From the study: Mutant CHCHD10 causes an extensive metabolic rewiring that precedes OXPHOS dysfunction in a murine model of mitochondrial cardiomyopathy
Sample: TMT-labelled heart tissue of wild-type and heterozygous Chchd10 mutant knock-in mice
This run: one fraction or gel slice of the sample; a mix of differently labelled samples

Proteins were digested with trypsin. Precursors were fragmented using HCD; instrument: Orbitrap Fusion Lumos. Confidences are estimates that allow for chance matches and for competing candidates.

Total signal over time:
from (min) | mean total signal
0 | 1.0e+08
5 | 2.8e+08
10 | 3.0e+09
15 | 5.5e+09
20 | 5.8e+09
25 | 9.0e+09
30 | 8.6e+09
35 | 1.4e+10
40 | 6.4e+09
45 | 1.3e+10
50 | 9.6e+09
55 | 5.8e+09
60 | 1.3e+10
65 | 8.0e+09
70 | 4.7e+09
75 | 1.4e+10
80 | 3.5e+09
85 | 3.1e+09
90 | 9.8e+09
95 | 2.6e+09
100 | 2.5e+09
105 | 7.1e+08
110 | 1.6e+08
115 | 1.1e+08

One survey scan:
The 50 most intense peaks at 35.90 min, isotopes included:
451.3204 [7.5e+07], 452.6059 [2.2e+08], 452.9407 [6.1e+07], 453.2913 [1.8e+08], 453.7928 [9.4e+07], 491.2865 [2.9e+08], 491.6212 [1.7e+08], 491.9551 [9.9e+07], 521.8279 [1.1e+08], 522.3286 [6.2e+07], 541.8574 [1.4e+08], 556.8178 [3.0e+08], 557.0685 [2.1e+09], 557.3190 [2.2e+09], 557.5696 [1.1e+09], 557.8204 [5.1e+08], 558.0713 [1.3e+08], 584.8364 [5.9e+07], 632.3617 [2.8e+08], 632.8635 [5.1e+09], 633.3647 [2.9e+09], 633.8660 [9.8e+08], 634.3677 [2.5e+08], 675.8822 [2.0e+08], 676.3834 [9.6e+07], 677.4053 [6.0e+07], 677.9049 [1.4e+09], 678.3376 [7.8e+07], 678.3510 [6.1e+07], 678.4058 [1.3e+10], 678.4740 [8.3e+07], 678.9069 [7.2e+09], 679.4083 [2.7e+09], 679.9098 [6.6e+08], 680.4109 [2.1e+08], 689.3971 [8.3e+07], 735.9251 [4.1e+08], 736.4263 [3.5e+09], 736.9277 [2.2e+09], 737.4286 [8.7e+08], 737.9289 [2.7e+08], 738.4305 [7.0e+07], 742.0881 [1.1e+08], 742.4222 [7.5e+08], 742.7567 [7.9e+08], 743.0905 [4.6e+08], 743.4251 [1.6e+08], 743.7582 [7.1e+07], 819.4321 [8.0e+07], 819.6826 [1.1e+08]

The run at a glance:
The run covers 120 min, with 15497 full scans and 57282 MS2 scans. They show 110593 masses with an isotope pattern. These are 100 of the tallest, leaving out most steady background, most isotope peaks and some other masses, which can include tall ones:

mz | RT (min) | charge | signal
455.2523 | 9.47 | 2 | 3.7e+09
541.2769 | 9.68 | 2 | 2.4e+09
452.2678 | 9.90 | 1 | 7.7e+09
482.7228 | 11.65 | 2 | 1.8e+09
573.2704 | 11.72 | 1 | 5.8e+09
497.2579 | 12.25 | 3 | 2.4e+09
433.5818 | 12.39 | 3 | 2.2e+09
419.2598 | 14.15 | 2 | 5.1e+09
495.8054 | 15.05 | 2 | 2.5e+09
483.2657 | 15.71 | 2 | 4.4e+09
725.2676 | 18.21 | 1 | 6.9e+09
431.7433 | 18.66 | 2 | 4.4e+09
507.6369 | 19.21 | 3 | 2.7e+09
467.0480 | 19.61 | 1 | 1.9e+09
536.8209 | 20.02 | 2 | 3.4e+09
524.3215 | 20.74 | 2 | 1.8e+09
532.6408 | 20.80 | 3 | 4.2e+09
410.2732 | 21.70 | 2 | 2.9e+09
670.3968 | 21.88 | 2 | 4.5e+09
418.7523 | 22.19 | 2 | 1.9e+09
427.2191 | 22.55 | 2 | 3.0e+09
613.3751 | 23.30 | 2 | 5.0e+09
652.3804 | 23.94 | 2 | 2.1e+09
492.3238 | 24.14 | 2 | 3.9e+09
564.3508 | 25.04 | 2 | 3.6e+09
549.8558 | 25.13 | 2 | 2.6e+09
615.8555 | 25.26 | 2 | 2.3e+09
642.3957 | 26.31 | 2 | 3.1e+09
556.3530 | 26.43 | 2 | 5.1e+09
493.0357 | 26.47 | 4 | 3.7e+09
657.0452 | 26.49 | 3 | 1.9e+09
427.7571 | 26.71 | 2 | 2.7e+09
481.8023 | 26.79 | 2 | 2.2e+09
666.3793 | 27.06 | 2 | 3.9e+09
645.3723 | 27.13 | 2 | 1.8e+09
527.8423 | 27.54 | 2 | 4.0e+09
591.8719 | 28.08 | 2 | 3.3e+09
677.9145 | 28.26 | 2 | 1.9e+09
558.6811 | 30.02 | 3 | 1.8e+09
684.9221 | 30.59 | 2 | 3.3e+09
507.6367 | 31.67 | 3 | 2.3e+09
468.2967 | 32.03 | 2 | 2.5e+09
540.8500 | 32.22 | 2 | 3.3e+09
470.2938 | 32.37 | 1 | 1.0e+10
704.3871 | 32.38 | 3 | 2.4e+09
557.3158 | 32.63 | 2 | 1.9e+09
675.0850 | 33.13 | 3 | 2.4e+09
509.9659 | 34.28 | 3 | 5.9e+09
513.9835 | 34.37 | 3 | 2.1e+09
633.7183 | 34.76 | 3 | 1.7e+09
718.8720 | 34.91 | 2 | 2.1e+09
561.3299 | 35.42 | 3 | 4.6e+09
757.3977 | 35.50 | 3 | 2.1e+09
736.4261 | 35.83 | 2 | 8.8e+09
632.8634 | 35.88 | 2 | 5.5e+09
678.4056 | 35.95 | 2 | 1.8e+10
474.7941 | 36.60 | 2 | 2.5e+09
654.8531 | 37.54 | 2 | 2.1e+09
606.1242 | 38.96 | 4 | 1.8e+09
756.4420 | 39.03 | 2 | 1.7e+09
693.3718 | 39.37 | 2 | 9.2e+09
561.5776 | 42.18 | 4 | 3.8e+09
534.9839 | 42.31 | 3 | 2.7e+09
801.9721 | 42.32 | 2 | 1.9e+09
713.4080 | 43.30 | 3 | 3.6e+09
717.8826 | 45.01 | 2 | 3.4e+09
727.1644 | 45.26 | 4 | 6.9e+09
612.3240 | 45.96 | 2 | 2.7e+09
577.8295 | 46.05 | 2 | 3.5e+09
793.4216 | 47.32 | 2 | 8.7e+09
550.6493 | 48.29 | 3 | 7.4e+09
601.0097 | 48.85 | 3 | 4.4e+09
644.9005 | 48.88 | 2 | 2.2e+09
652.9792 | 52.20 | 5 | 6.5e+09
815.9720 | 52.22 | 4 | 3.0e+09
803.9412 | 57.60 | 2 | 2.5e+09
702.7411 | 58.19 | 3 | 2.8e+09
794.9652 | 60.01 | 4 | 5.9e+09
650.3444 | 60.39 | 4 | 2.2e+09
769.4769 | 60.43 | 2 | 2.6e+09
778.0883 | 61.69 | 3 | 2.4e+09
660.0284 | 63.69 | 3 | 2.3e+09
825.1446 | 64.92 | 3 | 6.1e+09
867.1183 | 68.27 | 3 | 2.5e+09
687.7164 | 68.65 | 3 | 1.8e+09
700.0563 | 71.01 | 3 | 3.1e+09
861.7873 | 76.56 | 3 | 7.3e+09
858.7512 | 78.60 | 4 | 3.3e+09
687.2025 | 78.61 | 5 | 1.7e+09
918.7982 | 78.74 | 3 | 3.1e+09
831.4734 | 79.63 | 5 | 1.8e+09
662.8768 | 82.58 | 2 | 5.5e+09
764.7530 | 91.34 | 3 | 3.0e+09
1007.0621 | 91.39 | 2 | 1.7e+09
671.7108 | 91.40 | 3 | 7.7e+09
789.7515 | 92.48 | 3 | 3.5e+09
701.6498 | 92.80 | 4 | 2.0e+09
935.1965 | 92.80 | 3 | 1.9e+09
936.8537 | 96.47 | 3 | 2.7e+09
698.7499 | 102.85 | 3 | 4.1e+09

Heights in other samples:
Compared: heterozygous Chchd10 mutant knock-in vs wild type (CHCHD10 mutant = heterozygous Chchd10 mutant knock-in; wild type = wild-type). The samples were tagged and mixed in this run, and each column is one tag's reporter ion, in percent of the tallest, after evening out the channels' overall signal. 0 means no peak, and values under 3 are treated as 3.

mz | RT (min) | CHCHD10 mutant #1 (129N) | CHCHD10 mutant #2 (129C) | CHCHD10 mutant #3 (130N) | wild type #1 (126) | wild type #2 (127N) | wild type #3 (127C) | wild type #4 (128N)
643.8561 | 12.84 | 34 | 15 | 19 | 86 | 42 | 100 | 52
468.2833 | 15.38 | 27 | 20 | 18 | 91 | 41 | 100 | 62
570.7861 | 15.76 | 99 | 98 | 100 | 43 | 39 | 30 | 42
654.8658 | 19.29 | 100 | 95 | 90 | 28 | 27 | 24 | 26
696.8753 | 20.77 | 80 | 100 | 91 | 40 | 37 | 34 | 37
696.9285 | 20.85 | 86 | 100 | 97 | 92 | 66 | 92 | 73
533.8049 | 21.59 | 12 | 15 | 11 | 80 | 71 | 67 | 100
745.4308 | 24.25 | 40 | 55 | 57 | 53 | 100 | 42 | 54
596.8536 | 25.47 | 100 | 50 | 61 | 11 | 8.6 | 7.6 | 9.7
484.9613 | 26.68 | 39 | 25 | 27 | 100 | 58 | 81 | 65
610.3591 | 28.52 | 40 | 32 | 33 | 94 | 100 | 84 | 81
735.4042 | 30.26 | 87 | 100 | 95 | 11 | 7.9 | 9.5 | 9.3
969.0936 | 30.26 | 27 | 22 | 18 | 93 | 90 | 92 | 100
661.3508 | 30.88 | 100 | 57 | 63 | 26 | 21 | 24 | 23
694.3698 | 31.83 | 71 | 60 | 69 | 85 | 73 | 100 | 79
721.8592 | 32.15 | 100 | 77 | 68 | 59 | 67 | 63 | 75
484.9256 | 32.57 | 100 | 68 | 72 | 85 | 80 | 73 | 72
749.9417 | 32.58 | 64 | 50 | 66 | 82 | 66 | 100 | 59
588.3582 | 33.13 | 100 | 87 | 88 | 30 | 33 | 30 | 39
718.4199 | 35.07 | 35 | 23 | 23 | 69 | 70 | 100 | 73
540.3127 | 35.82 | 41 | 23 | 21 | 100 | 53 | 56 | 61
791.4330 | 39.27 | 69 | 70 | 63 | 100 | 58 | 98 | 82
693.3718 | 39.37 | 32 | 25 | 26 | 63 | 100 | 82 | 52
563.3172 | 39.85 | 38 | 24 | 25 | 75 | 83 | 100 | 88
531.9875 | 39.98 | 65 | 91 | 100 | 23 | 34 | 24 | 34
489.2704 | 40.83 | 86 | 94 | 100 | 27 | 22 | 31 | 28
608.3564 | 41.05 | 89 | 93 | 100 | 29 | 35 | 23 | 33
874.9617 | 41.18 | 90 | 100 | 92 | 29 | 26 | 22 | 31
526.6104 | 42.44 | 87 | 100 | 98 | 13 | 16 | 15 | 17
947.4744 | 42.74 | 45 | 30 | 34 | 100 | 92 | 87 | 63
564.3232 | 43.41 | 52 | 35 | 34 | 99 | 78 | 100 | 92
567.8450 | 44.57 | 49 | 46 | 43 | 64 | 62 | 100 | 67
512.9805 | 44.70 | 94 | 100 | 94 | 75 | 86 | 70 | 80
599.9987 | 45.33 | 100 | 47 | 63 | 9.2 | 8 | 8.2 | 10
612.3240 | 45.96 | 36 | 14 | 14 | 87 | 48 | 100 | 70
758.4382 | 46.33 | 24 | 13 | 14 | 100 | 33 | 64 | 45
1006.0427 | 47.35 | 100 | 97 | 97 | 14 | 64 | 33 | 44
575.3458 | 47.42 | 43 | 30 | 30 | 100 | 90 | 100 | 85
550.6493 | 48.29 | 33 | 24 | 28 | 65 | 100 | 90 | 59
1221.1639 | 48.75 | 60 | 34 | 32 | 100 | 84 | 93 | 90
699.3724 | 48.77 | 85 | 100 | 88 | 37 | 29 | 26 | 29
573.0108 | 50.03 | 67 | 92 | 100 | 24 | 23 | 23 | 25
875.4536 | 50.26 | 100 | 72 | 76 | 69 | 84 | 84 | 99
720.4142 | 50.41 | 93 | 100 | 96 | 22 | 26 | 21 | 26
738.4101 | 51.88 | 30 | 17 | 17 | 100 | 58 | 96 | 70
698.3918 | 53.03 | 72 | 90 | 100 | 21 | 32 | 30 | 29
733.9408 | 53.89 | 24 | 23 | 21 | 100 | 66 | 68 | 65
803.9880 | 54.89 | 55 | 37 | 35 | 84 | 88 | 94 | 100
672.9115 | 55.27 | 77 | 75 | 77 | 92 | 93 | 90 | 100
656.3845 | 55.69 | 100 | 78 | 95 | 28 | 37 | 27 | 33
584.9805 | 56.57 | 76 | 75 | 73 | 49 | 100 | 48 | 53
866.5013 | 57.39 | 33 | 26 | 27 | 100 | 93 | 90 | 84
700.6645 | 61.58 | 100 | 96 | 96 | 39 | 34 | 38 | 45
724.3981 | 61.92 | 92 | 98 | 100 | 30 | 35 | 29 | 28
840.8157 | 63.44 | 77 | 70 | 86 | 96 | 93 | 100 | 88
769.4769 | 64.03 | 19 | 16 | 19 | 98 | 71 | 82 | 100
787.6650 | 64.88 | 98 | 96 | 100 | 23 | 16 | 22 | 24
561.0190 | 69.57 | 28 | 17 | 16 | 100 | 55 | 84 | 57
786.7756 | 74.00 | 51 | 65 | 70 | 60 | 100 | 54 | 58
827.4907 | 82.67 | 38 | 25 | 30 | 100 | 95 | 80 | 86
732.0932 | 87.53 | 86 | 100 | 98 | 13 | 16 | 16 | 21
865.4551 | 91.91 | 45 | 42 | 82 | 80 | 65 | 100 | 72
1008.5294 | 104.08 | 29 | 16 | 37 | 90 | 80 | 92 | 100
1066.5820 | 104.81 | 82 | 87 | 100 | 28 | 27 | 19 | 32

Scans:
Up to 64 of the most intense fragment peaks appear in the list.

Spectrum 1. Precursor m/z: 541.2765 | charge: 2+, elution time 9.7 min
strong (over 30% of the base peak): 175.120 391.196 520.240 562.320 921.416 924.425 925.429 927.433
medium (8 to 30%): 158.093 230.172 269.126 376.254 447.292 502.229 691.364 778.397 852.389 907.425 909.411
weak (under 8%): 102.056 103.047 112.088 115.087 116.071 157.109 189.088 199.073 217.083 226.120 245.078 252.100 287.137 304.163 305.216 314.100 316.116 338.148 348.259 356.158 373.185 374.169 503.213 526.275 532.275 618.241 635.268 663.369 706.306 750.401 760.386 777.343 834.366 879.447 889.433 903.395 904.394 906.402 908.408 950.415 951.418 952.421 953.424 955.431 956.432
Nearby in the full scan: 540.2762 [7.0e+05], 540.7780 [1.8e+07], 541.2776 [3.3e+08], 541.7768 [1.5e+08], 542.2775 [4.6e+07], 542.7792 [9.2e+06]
Best hit: (tmtpro)-AADESER (confidence 99%)
Source protein: Tropomyosin alpha-1 chain (Tpm1, P58771) (or a close relative)
Ions assigned:
175.120 y1
304.163 y2
391.196 y3
520.240 y4
635.268 y5
706.306 y6
376.254 b1
447.292 b2
562.320 b3
691.364 b4
778.397 b5
157.109 y1-H2O
158.093 y1-NH3
287.137 y2-NH3
373.185 y3-H2O
374.169 y3-NH3
502.229 y4-H2O
503.213 y4-NH3
618.241 y5-NH3
760.386 b5-H2O
889.433 b6-H2O
348.259 a1
663.369 a4
750.401 a5
532.275 prec-H2O(2+)
189.088 int(ES-CO)
199.073 int(ES-H2O)
217.083 int(ES)
245.078 int(DE)
316.116 int(ADE)
102.056 immonium E
112.088 immonium R-NH3
305.216 cleaved tag

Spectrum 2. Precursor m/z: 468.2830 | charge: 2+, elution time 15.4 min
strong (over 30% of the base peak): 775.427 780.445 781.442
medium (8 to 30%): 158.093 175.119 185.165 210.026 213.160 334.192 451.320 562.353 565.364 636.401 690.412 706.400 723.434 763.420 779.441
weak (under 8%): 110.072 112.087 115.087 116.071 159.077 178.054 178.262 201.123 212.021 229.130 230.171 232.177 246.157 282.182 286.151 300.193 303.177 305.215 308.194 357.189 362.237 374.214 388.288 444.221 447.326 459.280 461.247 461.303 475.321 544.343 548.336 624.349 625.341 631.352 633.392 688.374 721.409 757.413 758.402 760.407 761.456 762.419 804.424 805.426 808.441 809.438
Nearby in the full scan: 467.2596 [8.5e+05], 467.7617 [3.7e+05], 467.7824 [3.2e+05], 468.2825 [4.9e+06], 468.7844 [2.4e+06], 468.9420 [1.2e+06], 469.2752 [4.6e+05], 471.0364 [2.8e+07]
Best hit: (tmtpro)-GLSAGAR (confidence 99%)
Source protein: Mitochondrial potassium channel ATP-binding subunit (Abcb8, Q9CXJ4)
Ions assigned:
175.119 y1
246.157 y2
303.177 y3
374.214 y4
461.247 y5
362.237 b1
475.321 b2
562.353 b3
633.392 b4
690.412 b5
761.456 b6
158.093 y1-NH3
229.130 y2-NH3
286.151 y3-NH3
357.189 y4-NH3
444.221 y5-NH3
544.343 b3-H2O
447.326 a2
459.280 prec-H2O(2+)
112.087 immonium R-NH3
305.215 cleaved tag

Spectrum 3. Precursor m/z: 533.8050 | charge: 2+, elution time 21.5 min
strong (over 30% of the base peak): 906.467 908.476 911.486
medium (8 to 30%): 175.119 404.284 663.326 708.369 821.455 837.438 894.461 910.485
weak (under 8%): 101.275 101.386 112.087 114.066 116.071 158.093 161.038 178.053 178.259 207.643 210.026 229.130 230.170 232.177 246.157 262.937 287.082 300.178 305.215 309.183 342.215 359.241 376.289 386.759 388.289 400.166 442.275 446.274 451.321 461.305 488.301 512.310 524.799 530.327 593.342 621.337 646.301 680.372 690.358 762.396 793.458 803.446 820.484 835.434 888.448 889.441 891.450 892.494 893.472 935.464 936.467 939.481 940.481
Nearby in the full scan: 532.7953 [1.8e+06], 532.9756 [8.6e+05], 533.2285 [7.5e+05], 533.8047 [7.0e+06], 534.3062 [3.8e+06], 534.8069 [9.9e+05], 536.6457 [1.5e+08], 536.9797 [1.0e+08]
Best hit: (tmtpro)-VGC(cam)SIAR (confidence 99%)
Source protein: Large ribosomal subunit protein uL3-like (Rpl3l, E9PWZ3)
Ions assigned:
175.119 y1
246.157 y2
359.241 y3
446.274 y4
663.326 y6
404.284 b1
461.305 b2
621.337 b3
708.369 b4
821.455 b5
892.494 b6
158.093 y1-NH3
229.130 y2-NH3
342.215 y3-NH3
646.301 y6-NH3
690.358 b4-H2O
803.446 b5-H2O
376.289 a1
593.342 a3
680.372 a4
793.458 a5
524.799 prec-H2O(2+)
112.087 immonium R-NH3
305.215 cleaved tag

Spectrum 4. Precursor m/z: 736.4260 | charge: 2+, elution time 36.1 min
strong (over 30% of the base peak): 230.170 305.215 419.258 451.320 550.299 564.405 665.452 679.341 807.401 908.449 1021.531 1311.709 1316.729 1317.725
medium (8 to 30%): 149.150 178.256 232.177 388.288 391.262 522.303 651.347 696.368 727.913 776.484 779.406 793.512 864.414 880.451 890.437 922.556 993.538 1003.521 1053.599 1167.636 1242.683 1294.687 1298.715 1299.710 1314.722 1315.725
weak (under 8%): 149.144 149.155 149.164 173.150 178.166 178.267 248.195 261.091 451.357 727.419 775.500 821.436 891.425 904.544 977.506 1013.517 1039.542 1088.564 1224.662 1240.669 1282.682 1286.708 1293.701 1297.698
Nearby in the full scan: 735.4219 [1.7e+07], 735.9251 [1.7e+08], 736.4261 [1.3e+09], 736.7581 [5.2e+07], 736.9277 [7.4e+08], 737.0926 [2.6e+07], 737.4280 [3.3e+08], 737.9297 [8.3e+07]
Best hit: (tmtpro)-NMEQTIK(tmtpro) (confidence 99%)
Source protein: Myosin-6 (Myh6, Q02566) (or a close relative)
Ions assigned:
451.320 y1
564.405 y2
665.452 y3
793.512 y4
922.556 y5
1053.599 y6
419.258 b1
550.299 b2
679.341 b3
807.401 b4
908.449 b5
1021.531 b6
775.500 y4-H2O
776.484 y4-NH3
904.544 y5-H2O
890.437 b5-H2O
891.425 b5-NH3
1003.521 b6-H2O
391.262 a1
522.303 a2
651.347 a3
779.406 a4
880.451 a5
993.538 a6
727.419 prec-H2O(2+)
727.913 prec-NH3(2+)
261.091 int(ME)
305.215 cleaved tag

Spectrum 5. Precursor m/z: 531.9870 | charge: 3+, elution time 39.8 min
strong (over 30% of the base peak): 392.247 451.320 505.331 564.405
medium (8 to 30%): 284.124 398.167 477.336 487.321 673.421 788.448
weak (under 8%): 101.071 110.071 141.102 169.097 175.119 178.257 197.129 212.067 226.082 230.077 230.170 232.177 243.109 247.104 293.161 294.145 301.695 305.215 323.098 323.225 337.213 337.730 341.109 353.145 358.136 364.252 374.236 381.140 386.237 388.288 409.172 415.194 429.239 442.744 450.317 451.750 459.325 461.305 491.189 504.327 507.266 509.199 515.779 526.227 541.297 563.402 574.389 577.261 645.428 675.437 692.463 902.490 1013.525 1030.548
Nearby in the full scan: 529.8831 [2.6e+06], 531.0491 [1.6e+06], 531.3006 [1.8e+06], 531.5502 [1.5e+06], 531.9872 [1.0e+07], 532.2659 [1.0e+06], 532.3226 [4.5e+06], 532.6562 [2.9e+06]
Best hit: (tmtpro)-SIPADNQIK(tmtpro) (confidence 99%)
Source protein: NAD(P)H dehydrogenase [quinone] 1 (Nqo1, Q64669)
Ions assigned:
451.320 y1
564.405 y2
692.463 y3
392.247 b1
505.331 b2
673.421 b4
788.448 b5
902.490 b6
1030.548 b7
675.437 y3-NH3
487.321 b2-H2O
1013.525 b7-NH3
364.252 a1
477.336 a2
574.389 a3
645.428 a4
141.102 int(PA-CO)
169.097 int(PA)
230.077 int(DN)
243.109 int(NQ)
284.124 int(PAD)
358.136 int(DNQ)
398.167 int(PADN)
526.227 int(PADNQ)
101.071 immonium Q
305.215 cleaved tag

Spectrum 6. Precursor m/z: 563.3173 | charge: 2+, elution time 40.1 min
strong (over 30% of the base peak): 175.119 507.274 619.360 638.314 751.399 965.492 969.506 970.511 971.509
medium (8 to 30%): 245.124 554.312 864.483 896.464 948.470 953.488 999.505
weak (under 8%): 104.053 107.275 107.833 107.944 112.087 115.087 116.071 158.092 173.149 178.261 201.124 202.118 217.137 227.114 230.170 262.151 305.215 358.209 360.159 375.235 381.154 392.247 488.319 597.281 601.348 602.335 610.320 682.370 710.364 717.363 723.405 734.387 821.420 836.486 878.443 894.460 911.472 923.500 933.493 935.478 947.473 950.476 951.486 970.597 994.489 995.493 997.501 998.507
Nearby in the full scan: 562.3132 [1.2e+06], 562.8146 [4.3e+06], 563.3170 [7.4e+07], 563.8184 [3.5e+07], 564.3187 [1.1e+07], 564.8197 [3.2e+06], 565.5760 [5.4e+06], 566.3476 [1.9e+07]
Best hit: (tmtpro)-SDMLLSR (confidence 99%)
Source protein: Protein NipSnap homolog 2 (Nipsnap2, O55126)
Ions assigned:
175.119 y1
262.151 y2
375.235 y3
488.319 y4
619.360 y5
734.387 y6
392.247 b1
507.274 b2
638.314 b3
751.399 b4
864.483 b5
158.092 y1-NH3
245.124 y2-NH3
358.209 y3-NH3
601.348 y5-H2O
602.335 y5-NH3
717.363 y6-NH3
610.320 a3
723.405 a4
836.486 a5
554.312 prec-H2O(2+)
360.159 int(DML)
104.053 immonium M
112.087 immonium R-NH3
305.215 cleaved tag

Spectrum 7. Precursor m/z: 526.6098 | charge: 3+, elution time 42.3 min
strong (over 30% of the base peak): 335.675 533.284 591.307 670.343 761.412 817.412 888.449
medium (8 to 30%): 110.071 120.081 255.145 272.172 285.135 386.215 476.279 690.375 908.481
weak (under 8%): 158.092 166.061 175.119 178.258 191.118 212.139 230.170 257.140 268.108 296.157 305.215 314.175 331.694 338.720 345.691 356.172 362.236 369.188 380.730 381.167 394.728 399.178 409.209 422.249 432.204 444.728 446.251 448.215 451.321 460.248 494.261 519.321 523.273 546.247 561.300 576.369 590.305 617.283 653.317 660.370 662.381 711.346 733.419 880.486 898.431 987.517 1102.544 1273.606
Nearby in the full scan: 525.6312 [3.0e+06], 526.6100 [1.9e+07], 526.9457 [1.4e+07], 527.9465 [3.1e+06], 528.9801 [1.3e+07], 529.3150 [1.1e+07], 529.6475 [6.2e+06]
Best hit: (tmtpro)-GNDVAFHFNPR (confidence 99%)
Source protein: Galectin-3 (Lgals3, P16110)
Ions assigned:
175.119 y1
272.172 y2
386.215 y3
533.284 y4
670.343 y5
335.675 y5(2+)
817.412 y6
409.209 y6(2+)
888.449 y7
444.728 y7(2+)
987.517 y8
494.261 y8(2+)
1102.544 y9
362.236 b1
476.279 b2
591.307 b3
690.375 b4
761.412 b5
908.481 b6
523.273 b7(2+)
158.092 y1-NH3
255.145 y2-NH3
369.188 y3-NH3
653.317 y5-NH3
662.381 a4
733.419 a5
880.486 a6
257.140 int(FH-CO)
285.135 int(FH)
356.172 int(AFH)
399.178 int(HFN)
432.204 int(FHF)
546.247 int(FHFN)
110.071 immonium H
120.081 immonium F
305.215 cleaved tag

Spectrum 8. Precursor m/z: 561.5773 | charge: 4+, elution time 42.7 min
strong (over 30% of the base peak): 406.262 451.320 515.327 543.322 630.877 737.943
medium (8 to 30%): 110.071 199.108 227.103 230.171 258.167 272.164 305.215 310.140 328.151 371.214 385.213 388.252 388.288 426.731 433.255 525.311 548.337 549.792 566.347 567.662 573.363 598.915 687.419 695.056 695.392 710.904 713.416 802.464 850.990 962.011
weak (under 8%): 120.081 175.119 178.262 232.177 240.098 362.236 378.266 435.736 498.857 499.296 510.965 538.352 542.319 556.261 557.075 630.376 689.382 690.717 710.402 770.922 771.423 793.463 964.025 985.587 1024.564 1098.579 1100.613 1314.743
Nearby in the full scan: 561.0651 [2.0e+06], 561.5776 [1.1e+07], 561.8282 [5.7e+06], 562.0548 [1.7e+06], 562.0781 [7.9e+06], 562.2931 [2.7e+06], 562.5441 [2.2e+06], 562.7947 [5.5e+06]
Best hit: (tmtpro)-THPETLDK(tmtpro)FDK(tmtpro) (confidence 99%)
Source protein: Myoglobin (Mb, P04247)
Ions assigned:
451.320 y1
566.347 y2
713.416 y3
573.363 y4(2+)
630.877 y5(2+)
687.419 y6(2+)
737.943 y7(2+)
802.464 y8(2+)
850.990 y9(2+)
567.662 y9(3+)
406.262 b1
543.322 b2
272.164 b2(2+)
385.213 b4(2+)
435.736 b5(2+)
1098.579 b7
549.792 b7(2+)
510.965 b8(3+)
548.337 y2-H2O
793.463 y8-H2O(2+)
525.311 b2-H2O
426.731 b5-H2O(2+)
378.266 a1
515.327 a2
557.075 prec-H2O(4+)
199.108 int(PE-CO)
227.103 int(PE)
310.140 int(PET-H2O)
328.151 int(PET)
556.261 int(PETLD)
110.071 immonium H
120.081 immonium F
305.215 cleaved tag

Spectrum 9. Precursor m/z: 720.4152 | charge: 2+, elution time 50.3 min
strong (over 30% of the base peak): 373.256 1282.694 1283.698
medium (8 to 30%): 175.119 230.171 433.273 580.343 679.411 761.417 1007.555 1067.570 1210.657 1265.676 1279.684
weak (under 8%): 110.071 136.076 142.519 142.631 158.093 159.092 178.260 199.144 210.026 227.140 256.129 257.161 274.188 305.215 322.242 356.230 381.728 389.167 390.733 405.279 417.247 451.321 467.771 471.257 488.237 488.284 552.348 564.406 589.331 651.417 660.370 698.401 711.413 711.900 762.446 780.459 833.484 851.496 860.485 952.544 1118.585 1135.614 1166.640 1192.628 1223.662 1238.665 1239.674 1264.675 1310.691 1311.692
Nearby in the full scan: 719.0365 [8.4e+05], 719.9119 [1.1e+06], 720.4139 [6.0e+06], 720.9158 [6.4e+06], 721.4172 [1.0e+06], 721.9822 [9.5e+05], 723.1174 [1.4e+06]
Best hit: (tmtpro)-QFVTATDVVR (confidence 99%)
Source protein: Plastin-2 (Lcp1, Q61233)
Ions assigned:
175.119 y1
274.188 y2
373.256 y3
488.284 y4
589.331 y5
660.370 y6
761.417 y7
860.485 y8
1007.555 y9
433.273 b1
580.343 b2
679.411 b3
780.459 b4
851.496 b5
952.544 b6
1067.570 b7
1166.640 b8
158.093 y1-NH3
257.161 y2-NH3
356.230 y3-NH3
471.257 y4-NH3
762.446 b4-H2O
833.484 b5-H2O
405.279 a1
552.348 a2
651.417 a3
711.413 prec-H2O(2+)
711.900 prec-NH3(2+)
389.167 int(TATD)
305.215 cleaved tag

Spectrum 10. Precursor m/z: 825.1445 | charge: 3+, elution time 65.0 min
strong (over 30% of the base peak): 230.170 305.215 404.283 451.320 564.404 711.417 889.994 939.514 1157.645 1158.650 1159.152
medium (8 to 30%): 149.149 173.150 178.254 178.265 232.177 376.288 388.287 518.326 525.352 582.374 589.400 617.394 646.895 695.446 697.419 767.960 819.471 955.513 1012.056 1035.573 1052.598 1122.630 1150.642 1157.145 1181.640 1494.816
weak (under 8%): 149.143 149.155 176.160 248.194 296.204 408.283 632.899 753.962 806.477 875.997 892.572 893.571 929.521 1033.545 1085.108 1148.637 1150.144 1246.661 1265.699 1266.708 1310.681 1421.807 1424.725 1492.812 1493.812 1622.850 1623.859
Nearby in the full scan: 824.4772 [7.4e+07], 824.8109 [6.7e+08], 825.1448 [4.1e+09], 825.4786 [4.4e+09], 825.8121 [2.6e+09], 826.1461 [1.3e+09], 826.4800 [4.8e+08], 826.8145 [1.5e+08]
Best hit: (tmtpro)-VNVK(tmtpro)NEEIDEMIK(tmtpro) (confidence 99%)
Source protein: Myosin regulatory light chain 2, ventricular/cardiac muscle isoform (Myl2, P51667)
Ions assigned:
451.320 y1
564.404 y2
695.446 y3
939.514 y5
1052.598 y6
1181.640 y7
1310.681 y8
1424.725 y9
1035.573 y12(2+)
404.283 b1
518.326 b2
617.394 b3
525.352 b4(2+)
582.374 b5(2+)
646.895 b6(2+)
711.417 b7(2+)
767.960 b8(2+)
889.994 b10(2+)
955.513 b11(2+)
1012.056 b12(2+)
806.477 y4-H2O
376.288 a1
589.400 a3
819.471 prec-NH3(3+)
305.215 cleaved tag

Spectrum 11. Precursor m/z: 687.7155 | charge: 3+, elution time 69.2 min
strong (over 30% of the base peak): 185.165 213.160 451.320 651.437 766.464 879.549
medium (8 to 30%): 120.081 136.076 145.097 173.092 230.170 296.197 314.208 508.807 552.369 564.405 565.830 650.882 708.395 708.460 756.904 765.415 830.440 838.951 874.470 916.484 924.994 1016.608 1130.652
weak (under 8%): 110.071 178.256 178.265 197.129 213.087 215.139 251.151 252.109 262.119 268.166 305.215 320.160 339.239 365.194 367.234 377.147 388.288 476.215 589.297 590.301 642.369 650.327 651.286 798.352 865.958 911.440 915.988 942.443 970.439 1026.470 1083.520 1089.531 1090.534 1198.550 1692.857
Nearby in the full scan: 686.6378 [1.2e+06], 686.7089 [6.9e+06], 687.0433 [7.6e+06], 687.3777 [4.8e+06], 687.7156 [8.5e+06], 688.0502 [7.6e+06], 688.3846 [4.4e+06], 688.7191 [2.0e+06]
Best hit: VITAFNDGLNHLDSLK(tmtpro) (confidence 99%)
Source protein: Hemoglobin subunit beta-1 (Hbb-b1, P02088) (or a close relative)
Ions assigned:
451.320 y1
564.405 y2
651.437 y3
766.464 y4
879.549 y5
1016.608 y6
508.807 y6(2+)
1130.652 y7
565.830 y7(2+)
650.882 y9(2+)
708.395 y10(2+)
765.415 y11(2+)
838.951 y12(2+)
874.470 y13(2+)
924.994 y14(2+)
213.160 b2
314.208 b3
642.369 y9-NH3(2+)
756.904 y11-NH3(2+)
830.440 y12-NH3(2+)
865.958 y13-NH3(2+)
915.988 y14-H2O(2+)
916.484 y14-NH3(2+)
296.197 b3-H2O
367.234 b4-H2O
185.165 a2
145.097 int(TA-CO)
173.092 int(TA)
197.129 int(IT-H2O)
215.139 int(IT)
251.151 int(HL)
252.109 int(NH)
262.119 int(FN)
320.160 int(TAF)
365.194 int(LNH)
377.147 int(FND)
110.071 immonium H
120.081 immonium F
305.215 cleaved tag

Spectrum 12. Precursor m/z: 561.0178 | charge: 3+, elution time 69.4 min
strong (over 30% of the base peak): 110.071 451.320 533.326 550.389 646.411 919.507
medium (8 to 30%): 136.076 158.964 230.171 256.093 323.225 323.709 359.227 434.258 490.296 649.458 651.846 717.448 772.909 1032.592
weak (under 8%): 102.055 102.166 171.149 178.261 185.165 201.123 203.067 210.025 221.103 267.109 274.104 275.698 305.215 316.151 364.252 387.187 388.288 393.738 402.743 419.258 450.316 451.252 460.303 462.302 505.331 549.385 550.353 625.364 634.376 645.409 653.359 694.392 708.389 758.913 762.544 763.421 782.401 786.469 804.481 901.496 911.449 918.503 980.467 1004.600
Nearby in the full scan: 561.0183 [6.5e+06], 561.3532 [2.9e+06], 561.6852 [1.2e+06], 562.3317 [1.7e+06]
Best hit: (tmtpro)-EVLASDLVVK(tmtpro) (confidence 99%)
Source protein: NAD(P) transhydrogenase, mitochondrial (Nnt, Q61941)
Ions assigned:
451.320 y1
550.389 y2
275.698 y2(2+)
649.458 y3
762.544 y4
434.258 b1
533.326 b2
646.411 b3
717.448 b4
804.481 b5
919.507 b6
1032.592 b7
786.469 b5-H2O
901.496 b6-H2O
505.331 a2
1004.600 a7
203.067 int(SD)
256.093 int(ASD-H2O)
274.104 int(ASD)
316.151 int(SDL)
387.187 int(LASD)
102.055 immonium E
305.215 cleaved tag

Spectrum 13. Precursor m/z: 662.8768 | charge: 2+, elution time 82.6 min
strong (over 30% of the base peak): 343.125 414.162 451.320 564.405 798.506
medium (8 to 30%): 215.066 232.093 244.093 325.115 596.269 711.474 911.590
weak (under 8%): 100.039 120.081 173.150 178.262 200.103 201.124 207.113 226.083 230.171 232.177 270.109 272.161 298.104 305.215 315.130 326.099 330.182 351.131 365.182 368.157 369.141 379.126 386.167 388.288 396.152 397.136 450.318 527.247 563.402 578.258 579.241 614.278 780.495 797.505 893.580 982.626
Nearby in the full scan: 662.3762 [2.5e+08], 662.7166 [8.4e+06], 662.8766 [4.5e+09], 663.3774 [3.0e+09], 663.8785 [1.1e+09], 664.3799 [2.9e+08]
Best hit: (ac)-GDQALSFLK(tmtpro) (confidence 99%)
Source protein: ADP/ATP translocase 1 (Slc25a4, P48962)
Ions assigned:
451.320 y1
564.405 y2
711.474 y3
798.506 y4
911.590 y5
982.626 y6
100.039 b1
215.066 b2
343.125 b3
414.162 b4
527.247 b5
614.278 b6
780.495 y4-H2O
893.580 y5-H2O
325.115 b3-H2O
326.099 b3-NH3
396.152 b4-H2O
397.136 b4-NH3
596.269 b6-H2O
315.130 a3
386.167 a4
200.103 int(QA)
201.124 int(LS)
244.093 int(DQ)
272.161 int(ALS)
120.081 immonium F
305.215 cleaved tag

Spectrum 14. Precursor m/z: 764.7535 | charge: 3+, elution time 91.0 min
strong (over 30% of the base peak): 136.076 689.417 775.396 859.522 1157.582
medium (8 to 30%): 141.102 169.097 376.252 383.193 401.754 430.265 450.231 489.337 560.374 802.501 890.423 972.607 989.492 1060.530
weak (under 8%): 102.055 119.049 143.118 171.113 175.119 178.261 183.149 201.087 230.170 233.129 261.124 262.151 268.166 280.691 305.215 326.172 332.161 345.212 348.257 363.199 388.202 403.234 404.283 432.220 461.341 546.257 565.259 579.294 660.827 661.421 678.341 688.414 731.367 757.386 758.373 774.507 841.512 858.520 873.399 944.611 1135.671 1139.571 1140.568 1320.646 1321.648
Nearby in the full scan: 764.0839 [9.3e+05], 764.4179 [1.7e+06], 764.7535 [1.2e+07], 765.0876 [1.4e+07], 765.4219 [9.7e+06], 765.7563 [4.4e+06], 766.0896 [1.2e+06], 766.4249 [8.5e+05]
Best hit: (tmtpro)-AIAELGIYPAVDPLDSTSR (confidence 99%)
Source protein: ATP synthase F(1) complex catalytic subunit beta, mitochondrial (Atp5f1b, P56480)
Ions assigned:
175.119 y1
262.151 y2
363.199 y3
450.231 y4
565.259 y5
678.341 y6
775.396 y7
388.202 y7(2+)
890.423 y8
989.492 y9
1060.530 y10
1157.582 y11
579.294 y11(2+)
1320.646 y12
660.827 y12(2+)
376.252 b1
489.337 b2
560.374 b3
689.417 b4
802.501 b5
859.522 b6
972.607 b7
1135.671 b8
432.220 y4-H2O
757.386 y7-H2O
758.373 y7-NH3
873.399 y8-NH3
1139.571 y11-H2O
841.512 b6-H2O
348.257 a1
461.341 a2
661.421 a4
774.507 a5
944.611 a7
141.102 int(PA-CO)
143.118 int(LG-CO)
169.097 int(PA)
171.113 int(LG)
201.087 int(AE)
233.129 int(YP-CO)
261.124 int(YP)
268.166 int(PAV)
326.172 int(DPL)
332.161 int(YPA)
383.193 int(PAVD)
102.055 immonium E
136.076 immonium Y
305.215 cleaved tag
1140.568 y11-H2O M+1
1321.648 y12 M+1

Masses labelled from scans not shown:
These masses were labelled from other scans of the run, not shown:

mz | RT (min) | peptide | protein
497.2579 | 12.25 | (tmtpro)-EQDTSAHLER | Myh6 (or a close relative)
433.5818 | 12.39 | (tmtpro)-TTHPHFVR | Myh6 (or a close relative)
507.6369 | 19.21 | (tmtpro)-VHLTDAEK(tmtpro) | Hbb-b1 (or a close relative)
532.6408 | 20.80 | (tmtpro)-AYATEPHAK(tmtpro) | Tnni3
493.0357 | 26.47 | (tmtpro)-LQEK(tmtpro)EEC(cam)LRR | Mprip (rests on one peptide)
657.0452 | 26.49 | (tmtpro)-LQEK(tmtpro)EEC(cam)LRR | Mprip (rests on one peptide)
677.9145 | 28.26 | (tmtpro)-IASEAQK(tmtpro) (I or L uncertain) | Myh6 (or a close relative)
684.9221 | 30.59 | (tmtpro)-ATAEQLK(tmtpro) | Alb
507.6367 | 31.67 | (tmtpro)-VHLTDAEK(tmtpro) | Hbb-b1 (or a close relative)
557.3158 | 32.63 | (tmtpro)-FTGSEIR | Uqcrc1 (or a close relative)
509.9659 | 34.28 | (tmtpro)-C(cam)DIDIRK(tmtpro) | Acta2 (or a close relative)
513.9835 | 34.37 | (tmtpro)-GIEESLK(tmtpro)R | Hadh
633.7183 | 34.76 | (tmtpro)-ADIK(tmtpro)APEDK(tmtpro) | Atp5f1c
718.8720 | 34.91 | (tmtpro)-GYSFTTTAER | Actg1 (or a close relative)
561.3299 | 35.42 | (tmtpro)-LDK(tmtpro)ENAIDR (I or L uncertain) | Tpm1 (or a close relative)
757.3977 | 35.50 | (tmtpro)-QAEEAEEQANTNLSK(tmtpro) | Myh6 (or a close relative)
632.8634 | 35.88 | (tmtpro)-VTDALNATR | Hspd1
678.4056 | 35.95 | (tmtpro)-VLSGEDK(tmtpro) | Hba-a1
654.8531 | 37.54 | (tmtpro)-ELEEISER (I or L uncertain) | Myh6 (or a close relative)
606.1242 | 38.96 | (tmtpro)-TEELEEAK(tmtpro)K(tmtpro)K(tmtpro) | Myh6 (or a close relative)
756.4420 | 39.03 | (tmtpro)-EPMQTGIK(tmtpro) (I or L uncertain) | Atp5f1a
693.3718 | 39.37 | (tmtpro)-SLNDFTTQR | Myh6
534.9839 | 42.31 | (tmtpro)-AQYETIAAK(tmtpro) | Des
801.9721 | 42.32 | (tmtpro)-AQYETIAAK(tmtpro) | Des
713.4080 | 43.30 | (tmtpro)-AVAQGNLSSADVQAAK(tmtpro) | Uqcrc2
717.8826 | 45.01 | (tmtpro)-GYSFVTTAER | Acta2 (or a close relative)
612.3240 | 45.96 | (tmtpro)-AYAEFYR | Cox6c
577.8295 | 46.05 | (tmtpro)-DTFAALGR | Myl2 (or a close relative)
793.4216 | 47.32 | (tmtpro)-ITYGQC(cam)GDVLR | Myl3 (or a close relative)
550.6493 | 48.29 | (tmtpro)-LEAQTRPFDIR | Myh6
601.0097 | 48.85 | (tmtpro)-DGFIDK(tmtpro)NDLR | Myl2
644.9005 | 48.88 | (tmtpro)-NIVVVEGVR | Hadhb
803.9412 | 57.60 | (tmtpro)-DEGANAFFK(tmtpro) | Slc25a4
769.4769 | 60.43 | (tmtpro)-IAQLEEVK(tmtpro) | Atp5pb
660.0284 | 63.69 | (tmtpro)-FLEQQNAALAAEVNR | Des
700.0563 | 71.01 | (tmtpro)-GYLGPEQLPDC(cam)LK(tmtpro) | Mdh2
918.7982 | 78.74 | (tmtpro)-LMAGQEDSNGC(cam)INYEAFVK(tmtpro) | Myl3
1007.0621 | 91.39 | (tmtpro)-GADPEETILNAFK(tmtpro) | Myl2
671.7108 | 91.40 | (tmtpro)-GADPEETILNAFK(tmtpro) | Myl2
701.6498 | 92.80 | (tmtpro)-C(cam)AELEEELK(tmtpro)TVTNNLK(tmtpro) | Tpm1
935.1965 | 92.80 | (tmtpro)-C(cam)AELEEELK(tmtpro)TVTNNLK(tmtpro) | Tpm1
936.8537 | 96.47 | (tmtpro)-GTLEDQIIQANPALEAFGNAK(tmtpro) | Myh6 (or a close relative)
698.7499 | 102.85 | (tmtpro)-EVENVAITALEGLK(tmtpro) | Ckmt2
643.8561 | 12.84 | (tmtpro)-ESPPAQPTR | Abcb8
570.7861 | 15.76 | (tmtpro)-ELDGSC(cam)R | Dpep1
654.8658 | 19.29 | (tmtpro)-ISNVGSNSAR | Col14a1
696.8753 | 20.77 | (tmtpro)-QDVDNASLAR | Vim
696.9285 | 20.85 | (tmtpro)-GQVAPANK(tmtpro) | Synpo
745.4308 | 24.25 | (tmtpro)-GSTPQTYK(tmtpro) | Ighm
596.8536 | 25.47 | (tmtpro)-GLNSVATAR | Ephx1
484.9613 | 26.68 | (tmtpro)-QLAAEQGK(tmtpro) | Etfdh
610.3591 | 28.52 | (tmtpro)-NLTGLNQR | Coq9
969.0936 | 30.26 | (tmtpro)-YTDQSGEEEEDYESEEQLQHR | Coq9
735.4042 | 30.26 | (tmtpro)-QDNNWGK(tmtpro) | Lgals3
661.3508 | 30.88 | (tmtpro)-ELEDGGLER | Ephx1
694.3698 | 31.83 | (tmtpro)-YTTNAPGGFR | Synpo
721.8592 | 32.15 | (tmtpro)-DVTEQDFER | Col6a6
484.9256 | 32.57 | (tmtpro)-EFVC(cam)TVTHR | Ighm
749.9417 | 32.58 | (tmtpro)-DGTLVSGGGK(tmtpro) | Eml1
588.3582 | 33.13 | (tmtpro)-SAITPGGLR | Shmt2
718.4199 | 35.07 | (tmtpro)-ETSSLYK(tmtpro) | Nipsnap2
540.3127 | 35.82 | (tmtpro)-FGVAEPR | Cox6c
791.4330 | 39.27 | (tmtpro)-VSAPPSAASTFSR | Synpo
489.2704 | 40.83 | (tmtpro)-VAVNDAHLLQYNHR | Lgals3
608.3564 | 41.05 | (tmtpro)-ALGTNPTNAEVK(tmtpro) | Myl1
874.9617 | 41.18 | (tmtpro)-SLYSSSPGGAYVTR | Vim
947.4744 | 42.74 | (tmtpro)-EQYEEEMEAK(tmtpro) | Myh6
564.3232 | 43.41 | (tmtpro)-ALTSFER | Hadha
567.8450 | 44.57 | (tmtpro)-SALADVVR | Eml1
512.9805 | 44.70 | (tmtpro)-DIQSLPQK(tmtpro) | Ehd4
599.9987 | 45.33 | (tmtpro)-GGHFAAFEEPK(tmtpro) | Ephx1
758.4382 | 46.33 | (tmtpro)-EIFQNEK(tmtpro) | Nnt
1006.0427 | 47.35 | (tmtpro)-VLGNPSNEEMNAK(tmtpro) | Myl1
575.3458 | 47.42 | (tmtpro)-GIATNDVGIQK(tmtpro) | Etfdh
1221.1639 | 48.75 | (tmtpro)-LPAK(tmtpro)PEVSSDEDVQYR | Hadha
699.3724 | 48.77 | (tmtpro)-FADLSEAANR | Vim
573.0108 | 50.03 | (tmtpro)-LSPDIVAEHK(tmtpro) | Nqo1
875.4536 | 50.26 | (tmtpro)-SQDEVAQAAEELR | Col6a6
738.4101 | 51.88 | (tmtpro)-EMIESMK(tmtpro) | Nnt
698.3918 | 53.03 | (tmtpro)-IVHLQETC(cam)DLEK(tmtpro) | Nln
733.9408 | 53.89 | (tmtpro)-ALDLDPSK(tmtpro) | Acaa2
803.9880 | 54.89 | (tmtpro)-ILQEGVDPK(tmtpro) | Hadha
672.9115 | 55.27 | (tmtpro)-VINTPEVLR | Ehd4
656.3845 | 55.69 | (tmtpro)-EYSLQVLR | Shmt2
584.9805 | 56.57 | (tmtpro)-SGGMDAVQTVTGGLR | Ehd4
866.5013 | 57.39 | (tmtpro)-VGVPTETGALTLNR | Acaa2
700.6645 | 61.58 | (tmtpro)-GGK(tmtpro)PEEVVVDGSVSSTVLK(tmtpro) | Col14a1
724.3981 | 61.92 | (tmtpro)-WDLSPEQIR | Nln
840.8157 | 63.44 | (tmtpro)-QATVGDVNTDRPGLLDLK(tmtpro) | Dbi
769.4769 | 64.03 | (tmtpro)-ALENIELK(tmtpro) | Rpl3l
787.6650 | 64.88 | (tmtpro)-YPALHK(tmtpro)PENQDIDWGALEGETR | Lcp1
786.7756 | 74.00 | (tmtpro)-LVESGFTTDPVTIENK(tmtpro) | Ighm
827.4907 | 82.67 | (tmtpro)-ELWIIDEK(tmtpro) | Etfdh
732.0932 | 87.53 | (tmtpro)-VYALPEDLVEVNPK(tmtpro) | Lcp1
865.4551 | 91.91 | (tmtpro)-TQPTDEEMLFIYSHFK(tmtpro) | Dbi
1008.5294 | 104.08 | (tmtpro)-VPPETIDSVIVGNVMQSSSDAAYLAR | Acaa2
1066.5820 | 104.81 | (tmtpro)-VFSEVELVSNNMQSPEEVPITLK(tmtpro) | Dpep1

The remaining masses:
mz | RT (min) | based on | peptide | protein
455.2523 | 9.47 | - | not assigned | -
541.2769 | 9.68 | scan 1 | (tmtpro)-AADESER | Tpm1 (or a close relative)
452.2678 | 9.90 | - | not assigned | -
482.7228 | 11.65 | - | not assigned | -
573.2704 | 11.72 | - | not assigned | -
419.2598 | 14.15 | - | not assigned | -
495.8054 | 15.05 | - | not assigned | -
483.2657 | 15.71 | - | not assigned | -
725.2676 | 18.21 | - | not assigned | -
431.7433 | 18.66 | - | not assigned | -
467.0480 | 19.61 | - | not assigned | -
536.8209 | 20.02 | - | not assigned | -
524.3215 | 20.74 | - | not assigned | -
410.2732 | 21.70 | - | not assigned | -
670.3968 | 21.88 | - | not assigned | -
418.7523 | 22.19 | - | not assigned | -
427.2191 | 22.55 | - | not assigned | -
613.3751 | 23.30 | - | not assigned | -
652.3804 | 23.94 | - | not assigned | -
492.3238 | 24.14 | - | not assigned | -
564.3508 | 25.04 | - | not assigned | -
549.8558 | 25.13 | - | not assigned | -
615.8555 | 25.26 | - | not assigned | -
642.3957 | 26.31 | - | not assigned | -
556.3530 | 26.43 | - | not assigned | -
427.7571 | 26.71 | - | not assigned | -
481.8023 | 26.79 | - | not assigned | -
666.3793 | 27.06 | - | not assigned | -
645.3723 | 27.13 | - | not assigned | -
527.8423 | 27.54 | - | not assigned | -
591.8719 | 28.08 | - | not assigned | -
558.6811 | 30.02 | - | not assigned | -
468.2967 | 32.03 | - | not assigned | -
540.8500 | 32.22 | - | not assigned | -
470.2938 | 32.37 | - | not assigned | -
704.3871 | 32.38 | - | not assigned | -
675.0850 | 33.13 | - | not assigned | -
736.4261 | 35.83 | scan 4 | (tmtpro)-NMEQTIK(tmtpro) | Myh6 (or a close relative)
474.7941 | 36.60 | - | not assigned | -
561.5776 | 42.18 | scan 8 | (tmtpro)-THPETLDK(tmtpro)FDK(tmtpro) | Mb
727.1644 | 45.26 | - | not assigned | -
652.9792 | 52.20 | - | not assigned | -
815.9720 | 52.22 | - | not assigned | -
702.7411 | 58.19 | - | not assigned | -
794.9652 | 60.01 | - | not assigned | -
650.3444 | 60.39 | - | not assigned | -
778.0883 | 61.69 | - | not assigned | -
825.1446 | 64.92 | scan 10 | (tmtpro)-VNVK(tmtpro)NEEIDEMIK(tmtpro) | Myl2
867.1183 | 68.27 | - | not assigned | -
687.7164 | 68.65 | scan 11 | VITAFNDGLNHLDSLK(tmtpro) | Hbb-b1 (or a close relative)
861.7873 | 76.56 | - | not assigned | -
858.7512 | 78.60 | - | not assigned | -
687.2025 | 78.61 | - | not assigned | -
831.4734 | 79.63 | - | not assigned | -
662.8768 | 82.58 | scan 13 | (ac)-GDQALSFLK(tmtpro) | Slc25a4
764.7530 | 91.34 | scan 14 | (tmtpro)-AIAELGIYPAVDPLDSTSR | Atp5f1b
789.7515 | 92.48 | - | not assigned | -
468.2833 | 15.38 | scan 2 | (tmtpro)-GLSAGAR | Abcb8
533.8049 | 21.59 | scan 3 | (tmtpro)-VGC(cam)SIAR | Rpl3l
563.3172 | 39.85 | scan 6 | (tmtpro)-SDMLLSR | Nipsnap2
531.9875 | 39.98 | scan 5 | (tmtpro)-SIPADNQIK(tmtpro) | Nqo1
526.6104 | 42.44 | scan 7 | (tmtpro)-GNDVAFHFNPR | Lgals3
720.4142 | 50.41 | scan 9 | (tmtpro)-QFVTATDVVR | Lcp1
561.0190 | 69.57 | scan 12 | (tmtpro)-EVLASDLVVK(tmtpro) | Nnt

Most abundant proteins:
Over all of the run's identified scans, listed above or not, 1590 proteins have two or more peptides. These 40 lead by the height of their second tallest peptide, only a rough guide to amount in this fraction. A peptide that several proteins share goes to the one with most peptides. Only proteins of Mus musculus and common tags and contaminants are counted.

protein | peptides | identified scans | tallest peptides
Myosin-6 (Myh6, Q02566) | 179 | 511 | 9.2e+09 8.8e+09 7.4e+09
Myosin regulatory light chain 2, ventricular/cardiac muscle isoform (Myl2, P51667) | 23 | 176 | 7.7e+09 6.1e+09 4.4e+09
Tropomyosin alpha-1 chain (Tpm1, P58771) | 49 | 136 | 7.9e+09 4.6e+09 2.4e+09
Actin, aortic smooth muscle (Acta2, P62737) | 35 | 174 | 5.9e+09 3.4e+09 1.1e+09
Myosin light chain 3 (Myl3, P09542) | 16 | 74 | 8.7e+09 3.1e+09 1.0e+09
ADP/ATP translocase 1 (Slc25a4, P48962) | 13 | 49 | 5.5e+09 2.5e+09 1.8e+09
Desmin (Des, P31001) | 33 | 94 | 2.7e+09 2.3e+09 1.5e+09
Hemoglobin subunit beta-1 (Hbb-b1, P02088) | 22 | 54 | 2.7e+09 1.8e+09 4.4e+08
Malate dehydrogenase, mitochondrial (Mdh2, P08249) | 18 | 51 | 3.1e+09 1.6e+09 1.2e+09
ATP synthase F(1) complex catalytic subunit beta, mitochondrial (Atp5f1b, P56480) | 37 | 156 | 3.0e+09 1.4e+09 2.5e+08
Myosin-binding protein C, cardiac-type (Mybpc3, O70468) | 43 | 82 | 1.6e+09 1.3e+09 1.1e+09
60 kDa heat shock protein, mitochondrial (Hspd1, P63038) | 19 | 44 | 5.5e+09 1.1e+09 5.8e+08
3-ketoacyl-CoA thiolase, mitochondrial (Acaa2, Q8BWT1) | 16 | 41 | 1.6e+09 1.1e+09 1.2e+08
ATP synthase F(1) complex subunit alpha, mitochondrial (Atp5f1a, Q03265) | 35 | 109 | 1.7e+09 1.0e+09 8.9e+08
Aconitate hydratase, mitochondrial (Aco2, Q99KI0) | 31 | 79 | 1.4e+09 1.0e+09 9.1e+08
Alpha globin 1 (Hba-a1, Q91VB8) | 15 | 42 | 1.8e+10 1.0e+09 9.5e+08
Medium-chain specific acyl-CoA dehydrogenase, mitochondrial (Acadm, P45952) | 17 | 28 | 1.5e+09 9.1e+08 2.2e+08
Electron transfer flavoprotein subunit beta (Etfb, Q9DCW4) | 10 | 38 | 1.1e+09 8.0e+08 7.8e+08
Succinate dehydrogenase [ubiquinone] flavoprotein subunit, mitochondrial (Sdha, Q8K2B3) | 20 | 48 | 1.0e+09 7.2e+08 3.2e+08
Cytochrome c oxidase subunit 5B, mitochondrial (Cox5b, P19536) | 13 | 37 | 1.3e+09 7.2e+08 2.0e+08
NADH dehydrogenase [ubiquinone] iron-sulfur protein 3, mitochondrial (Ndufs3, Q9DCT2) | 7 | 19 | 6.8e+08 6.7e+08 2.4e+08
Malate dehydrogenase, cytoplasmic (Mdh1, P14152) | 8 | 15 | 6.9e+08 6.6e+08 1.6e+08
L-lactate dehydrogenase B chain (Ldhb, P16125) | 7 | 17 | 8.4e+08 6.3e+08 5.0e+08
Stress-70 protein, mitochondrial (Hspa9, P38647) | 18 | 52 | 1.5e+09 5.8e+08 1.7e+08
ATP synthase F(1) complex subunit gamma, mitochondrial (Atp5f1c, Q91VR2) | 13 | 28 | 1.7e+09 5.8e+08 2.2e+08
Cytochrome c oxidase subunit NDUFA4 (Ndufa4, Q62425) | 5 | 11 | 6.8e+08 5.8e+08 1.1e+08
Troponin I, cardiac muscle (Tnni3, P48787) | 11 | 30 | 4.2e+09 5.4e+08 4.4e+08
Alpha-crystallin B chain (Cryab, P23927) | 17 | 46 | 1.2e+09 5.3e+08 3.8e+08
NADH dehydrogenase [ubiquinone] iron-sulfur protein 8, mitochondrial (Ndufs8, Q8K3J1) | 5 | 13 | 6.9e+08 5.3e+08 5.1e+08
Long-chain specific acyl-CoA dehydrogenase, mitochondrial (Acadl, P51174) | 12 | 39 | 9.4e+08 5.1e+08 1.2e+08
Protein NipSnap homolog 2 (Nipsnap2, O55126) | 5 | 10 | 5.6e+08 5.1e+08 2.7e+08
MICOS complex subunit Mic60 (Immt, Q8CAQ8) | 23 | 40 | 7.8e+08 5.0e+08 2.8e+08
Fatty acid-binding protein, adipocyte (Fabp4, P04117) | 6 | 18 | 5.1e+08 5.0e+08 1.2e+08
Isocitrate dehydrogenase [NAD] subunit alpha, mitochondrial (Idh3a, Q9D6R2) | 14 | 23 | 1.3e+09 4.9e+08 2.8e+08
Heat shock cognate 71 kDa protein (Hspa8, P63017) | 19 | 41 | 1.3e+09 4.5e+08 2.6e+08
Cytochrome b-c1 complex subunit 2, mitochondrial (Uqcrc2, Q9DB77) | 15 | 34 | 3.6e+09 4.4e+08 3.3e+08
Alpha-actinin-2 (Actn2, Q9JI91) | 35 | 62 | 1.3e+09 4.3e+08 2.6e+08
Myoglobin (Mb, P04247) | 14 | 34 | 3.8e+09 4.2e+08 3.2e+08
Non-selective voltage-gated ion channel VDAC1 (Vdac1, Q60932) | 7 | 20 | 7.8e+08 4.2e+08 3.0e+08
Elongation factor 1-alpha 2 (Eef1a2, P62631) | 6 | 10 | 8.1e+08 3.9e+08 5.7e+07

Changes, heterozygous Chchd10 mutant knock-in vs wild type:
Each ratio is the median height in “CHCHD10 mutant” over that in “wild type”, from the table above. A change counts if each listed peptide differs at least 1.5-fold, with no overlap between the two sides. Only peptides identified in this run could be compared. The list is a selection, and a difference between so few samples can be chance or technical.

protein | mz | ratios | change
Epoxide hydrolase 1 (Ephx1, Q9D379) | 599.9987, 596.8536, 661.3508 | 7.2, 6.7, 2.7 | up in CHCHD10 mutant
Galectin-3 (Lgals3, P16110) | 526.6104, 489.2704, 735.4042 | 6.3, 3.4, 10 | up in CHCHD10 mutant
Plastin-2 (Lcp1, Q61233) | 720.4142, 732.0932, 787.6650 | 4, 6.1, 4.4 | up in CHCHD10 mutant
NAD(P)H dehydrogenase [quinone] 1 (Nqo1, Q64669) | 531.9875, 573.0108 | 3.1, 3.9 | up in CHCHD10 mutant
Neurolysin, mitochondrial (Nln, Q91YP2) | 724.3981, 698.3918 | 3.3, 3.1 | up in CHCHD10 mutant
Collagen alpha-1(XIV) chain (Col14a1, Q80X19) | 654.8658, 700.6645 | 3.6, 2.5 | up in CHCHD10 mutant
Vimentin (Vim, P20152) | 699.3724, 696.8753, 874.9617 | 3, 2.5, 3.3 | up in CHCHD10 mutant
Serine hydroxymethyltransferase, mitochondrial (Shmt2, Q9CZN7) | 656.3845, 588.3582 | 3.1, 2.8 | up in CHCHD10 mutant
Dipeptidase 1 (Dpep1, P31428) | 570.7861, 1066.5820 | 2.4, 3.2 | up in CHCHD10 mutant
Myosin light chain 1/3, skeletal muscle isoform (Myl1, P05977) | 608.3564, 1006.0427 | 3, 2.5 | up in CHCHD10 mutant
EH domain-containing protein 4 (Ehd4, Q9EQP2) | 584.9805, 512.9805, 672.9115 | 1.47, 1.2, 0.83 | no clear difference
Collagen alpha-6(VI) chain (Col6a6, Q8C6K9) | 721.8592, 875.4536 | 1.2, 0.9 | no clear difference
Immunoglobulin heavy constant mu (Ighm, P01872) | 484.9256, 745.4308, 786.7756 | 0.94, 1, 1.1 | no clear difference
Synaptopodin (Synpo, Q8CC35) | 696.9285, 694.3698, 791.4330 | 1.2, 0.84, 0.77 | no clear difference
Echinoderm microtubule-associated protein-like 1 (Eml1, Q05BC3) | 567.8450, 749.9417 | 0.7, 0.86 | no clear difference
Acyl-CoA-binding protein (Dbi, P31786) | 840.8157, 865.4551 | 0.81, 0.59 | no clear difference
Trifunctional enzyme subunit alpha, mitochondrial (Hadha, Q8BMS1) | 564.3232, 803.9880, 1221.1639 | 0.37, 0.41, 0.37 | down in CHCHD10 mutant
Myosin-6 (Myh6, Q02566) | 693.3718, 550.6493, 947.4744 | 0.36, 0.36, 0.38 | down in CHCHD10 mutant
Electron transfer flavoprotein-ubiquinone oxidoreductase, mitochondrial (Etfdh, Q921G7) | 484.9613, 575.3458, 827.4907 | 0.37, 0.32, 0.33 | down in CHCHD10 mutant
3-ketoacyl-CoA thiolase, mitochondrial (Acaa2, Q8BWT1) | 866.5013, 733.9408, 1008.5294 | 0.3, 0.34, 0.32 | down in CHCHD10 mutant
Protein NipSnap homolog 2 (Nipsnap2, O55126) | 563.3172, 718.4199 | 0.29, 0.32 | down in CHCHD10 mutant
Ubiquinone biosynthesis protein COQ9, mitochondrial (Coq9, Q8K1Z0) | 610.3591, 969.0936 | 0.37, 0.24 | down in CHCHD10 mutant
Cytochrome c oxidase subunit 6C (Cox6c, Q9CPQ1) | 612.3240, 540.3127 | 0.18, 0.39 | down in CHCHD10 mutant
Mitochondrial potassium channel ATP-binding subunit (Abcb8, Q9CXJ4) | 468.2833, 643.8561 | 0.26, 0.28 | down in CHCHD10 mutant
NAD(P) transhydrogenase, mitochondrial (Nnt, Q61941) | 561.0190, 758.4382, 738.4101 | 0.24, 0.26, 0.2 | down in CHCHD10 mutant
Large ribosomal subunit protein uL3-like (Rpl3l, E9PWZ3) | 533.8049, 769.4769 | 0.16, 0.21 | down in CHCHD10 mutant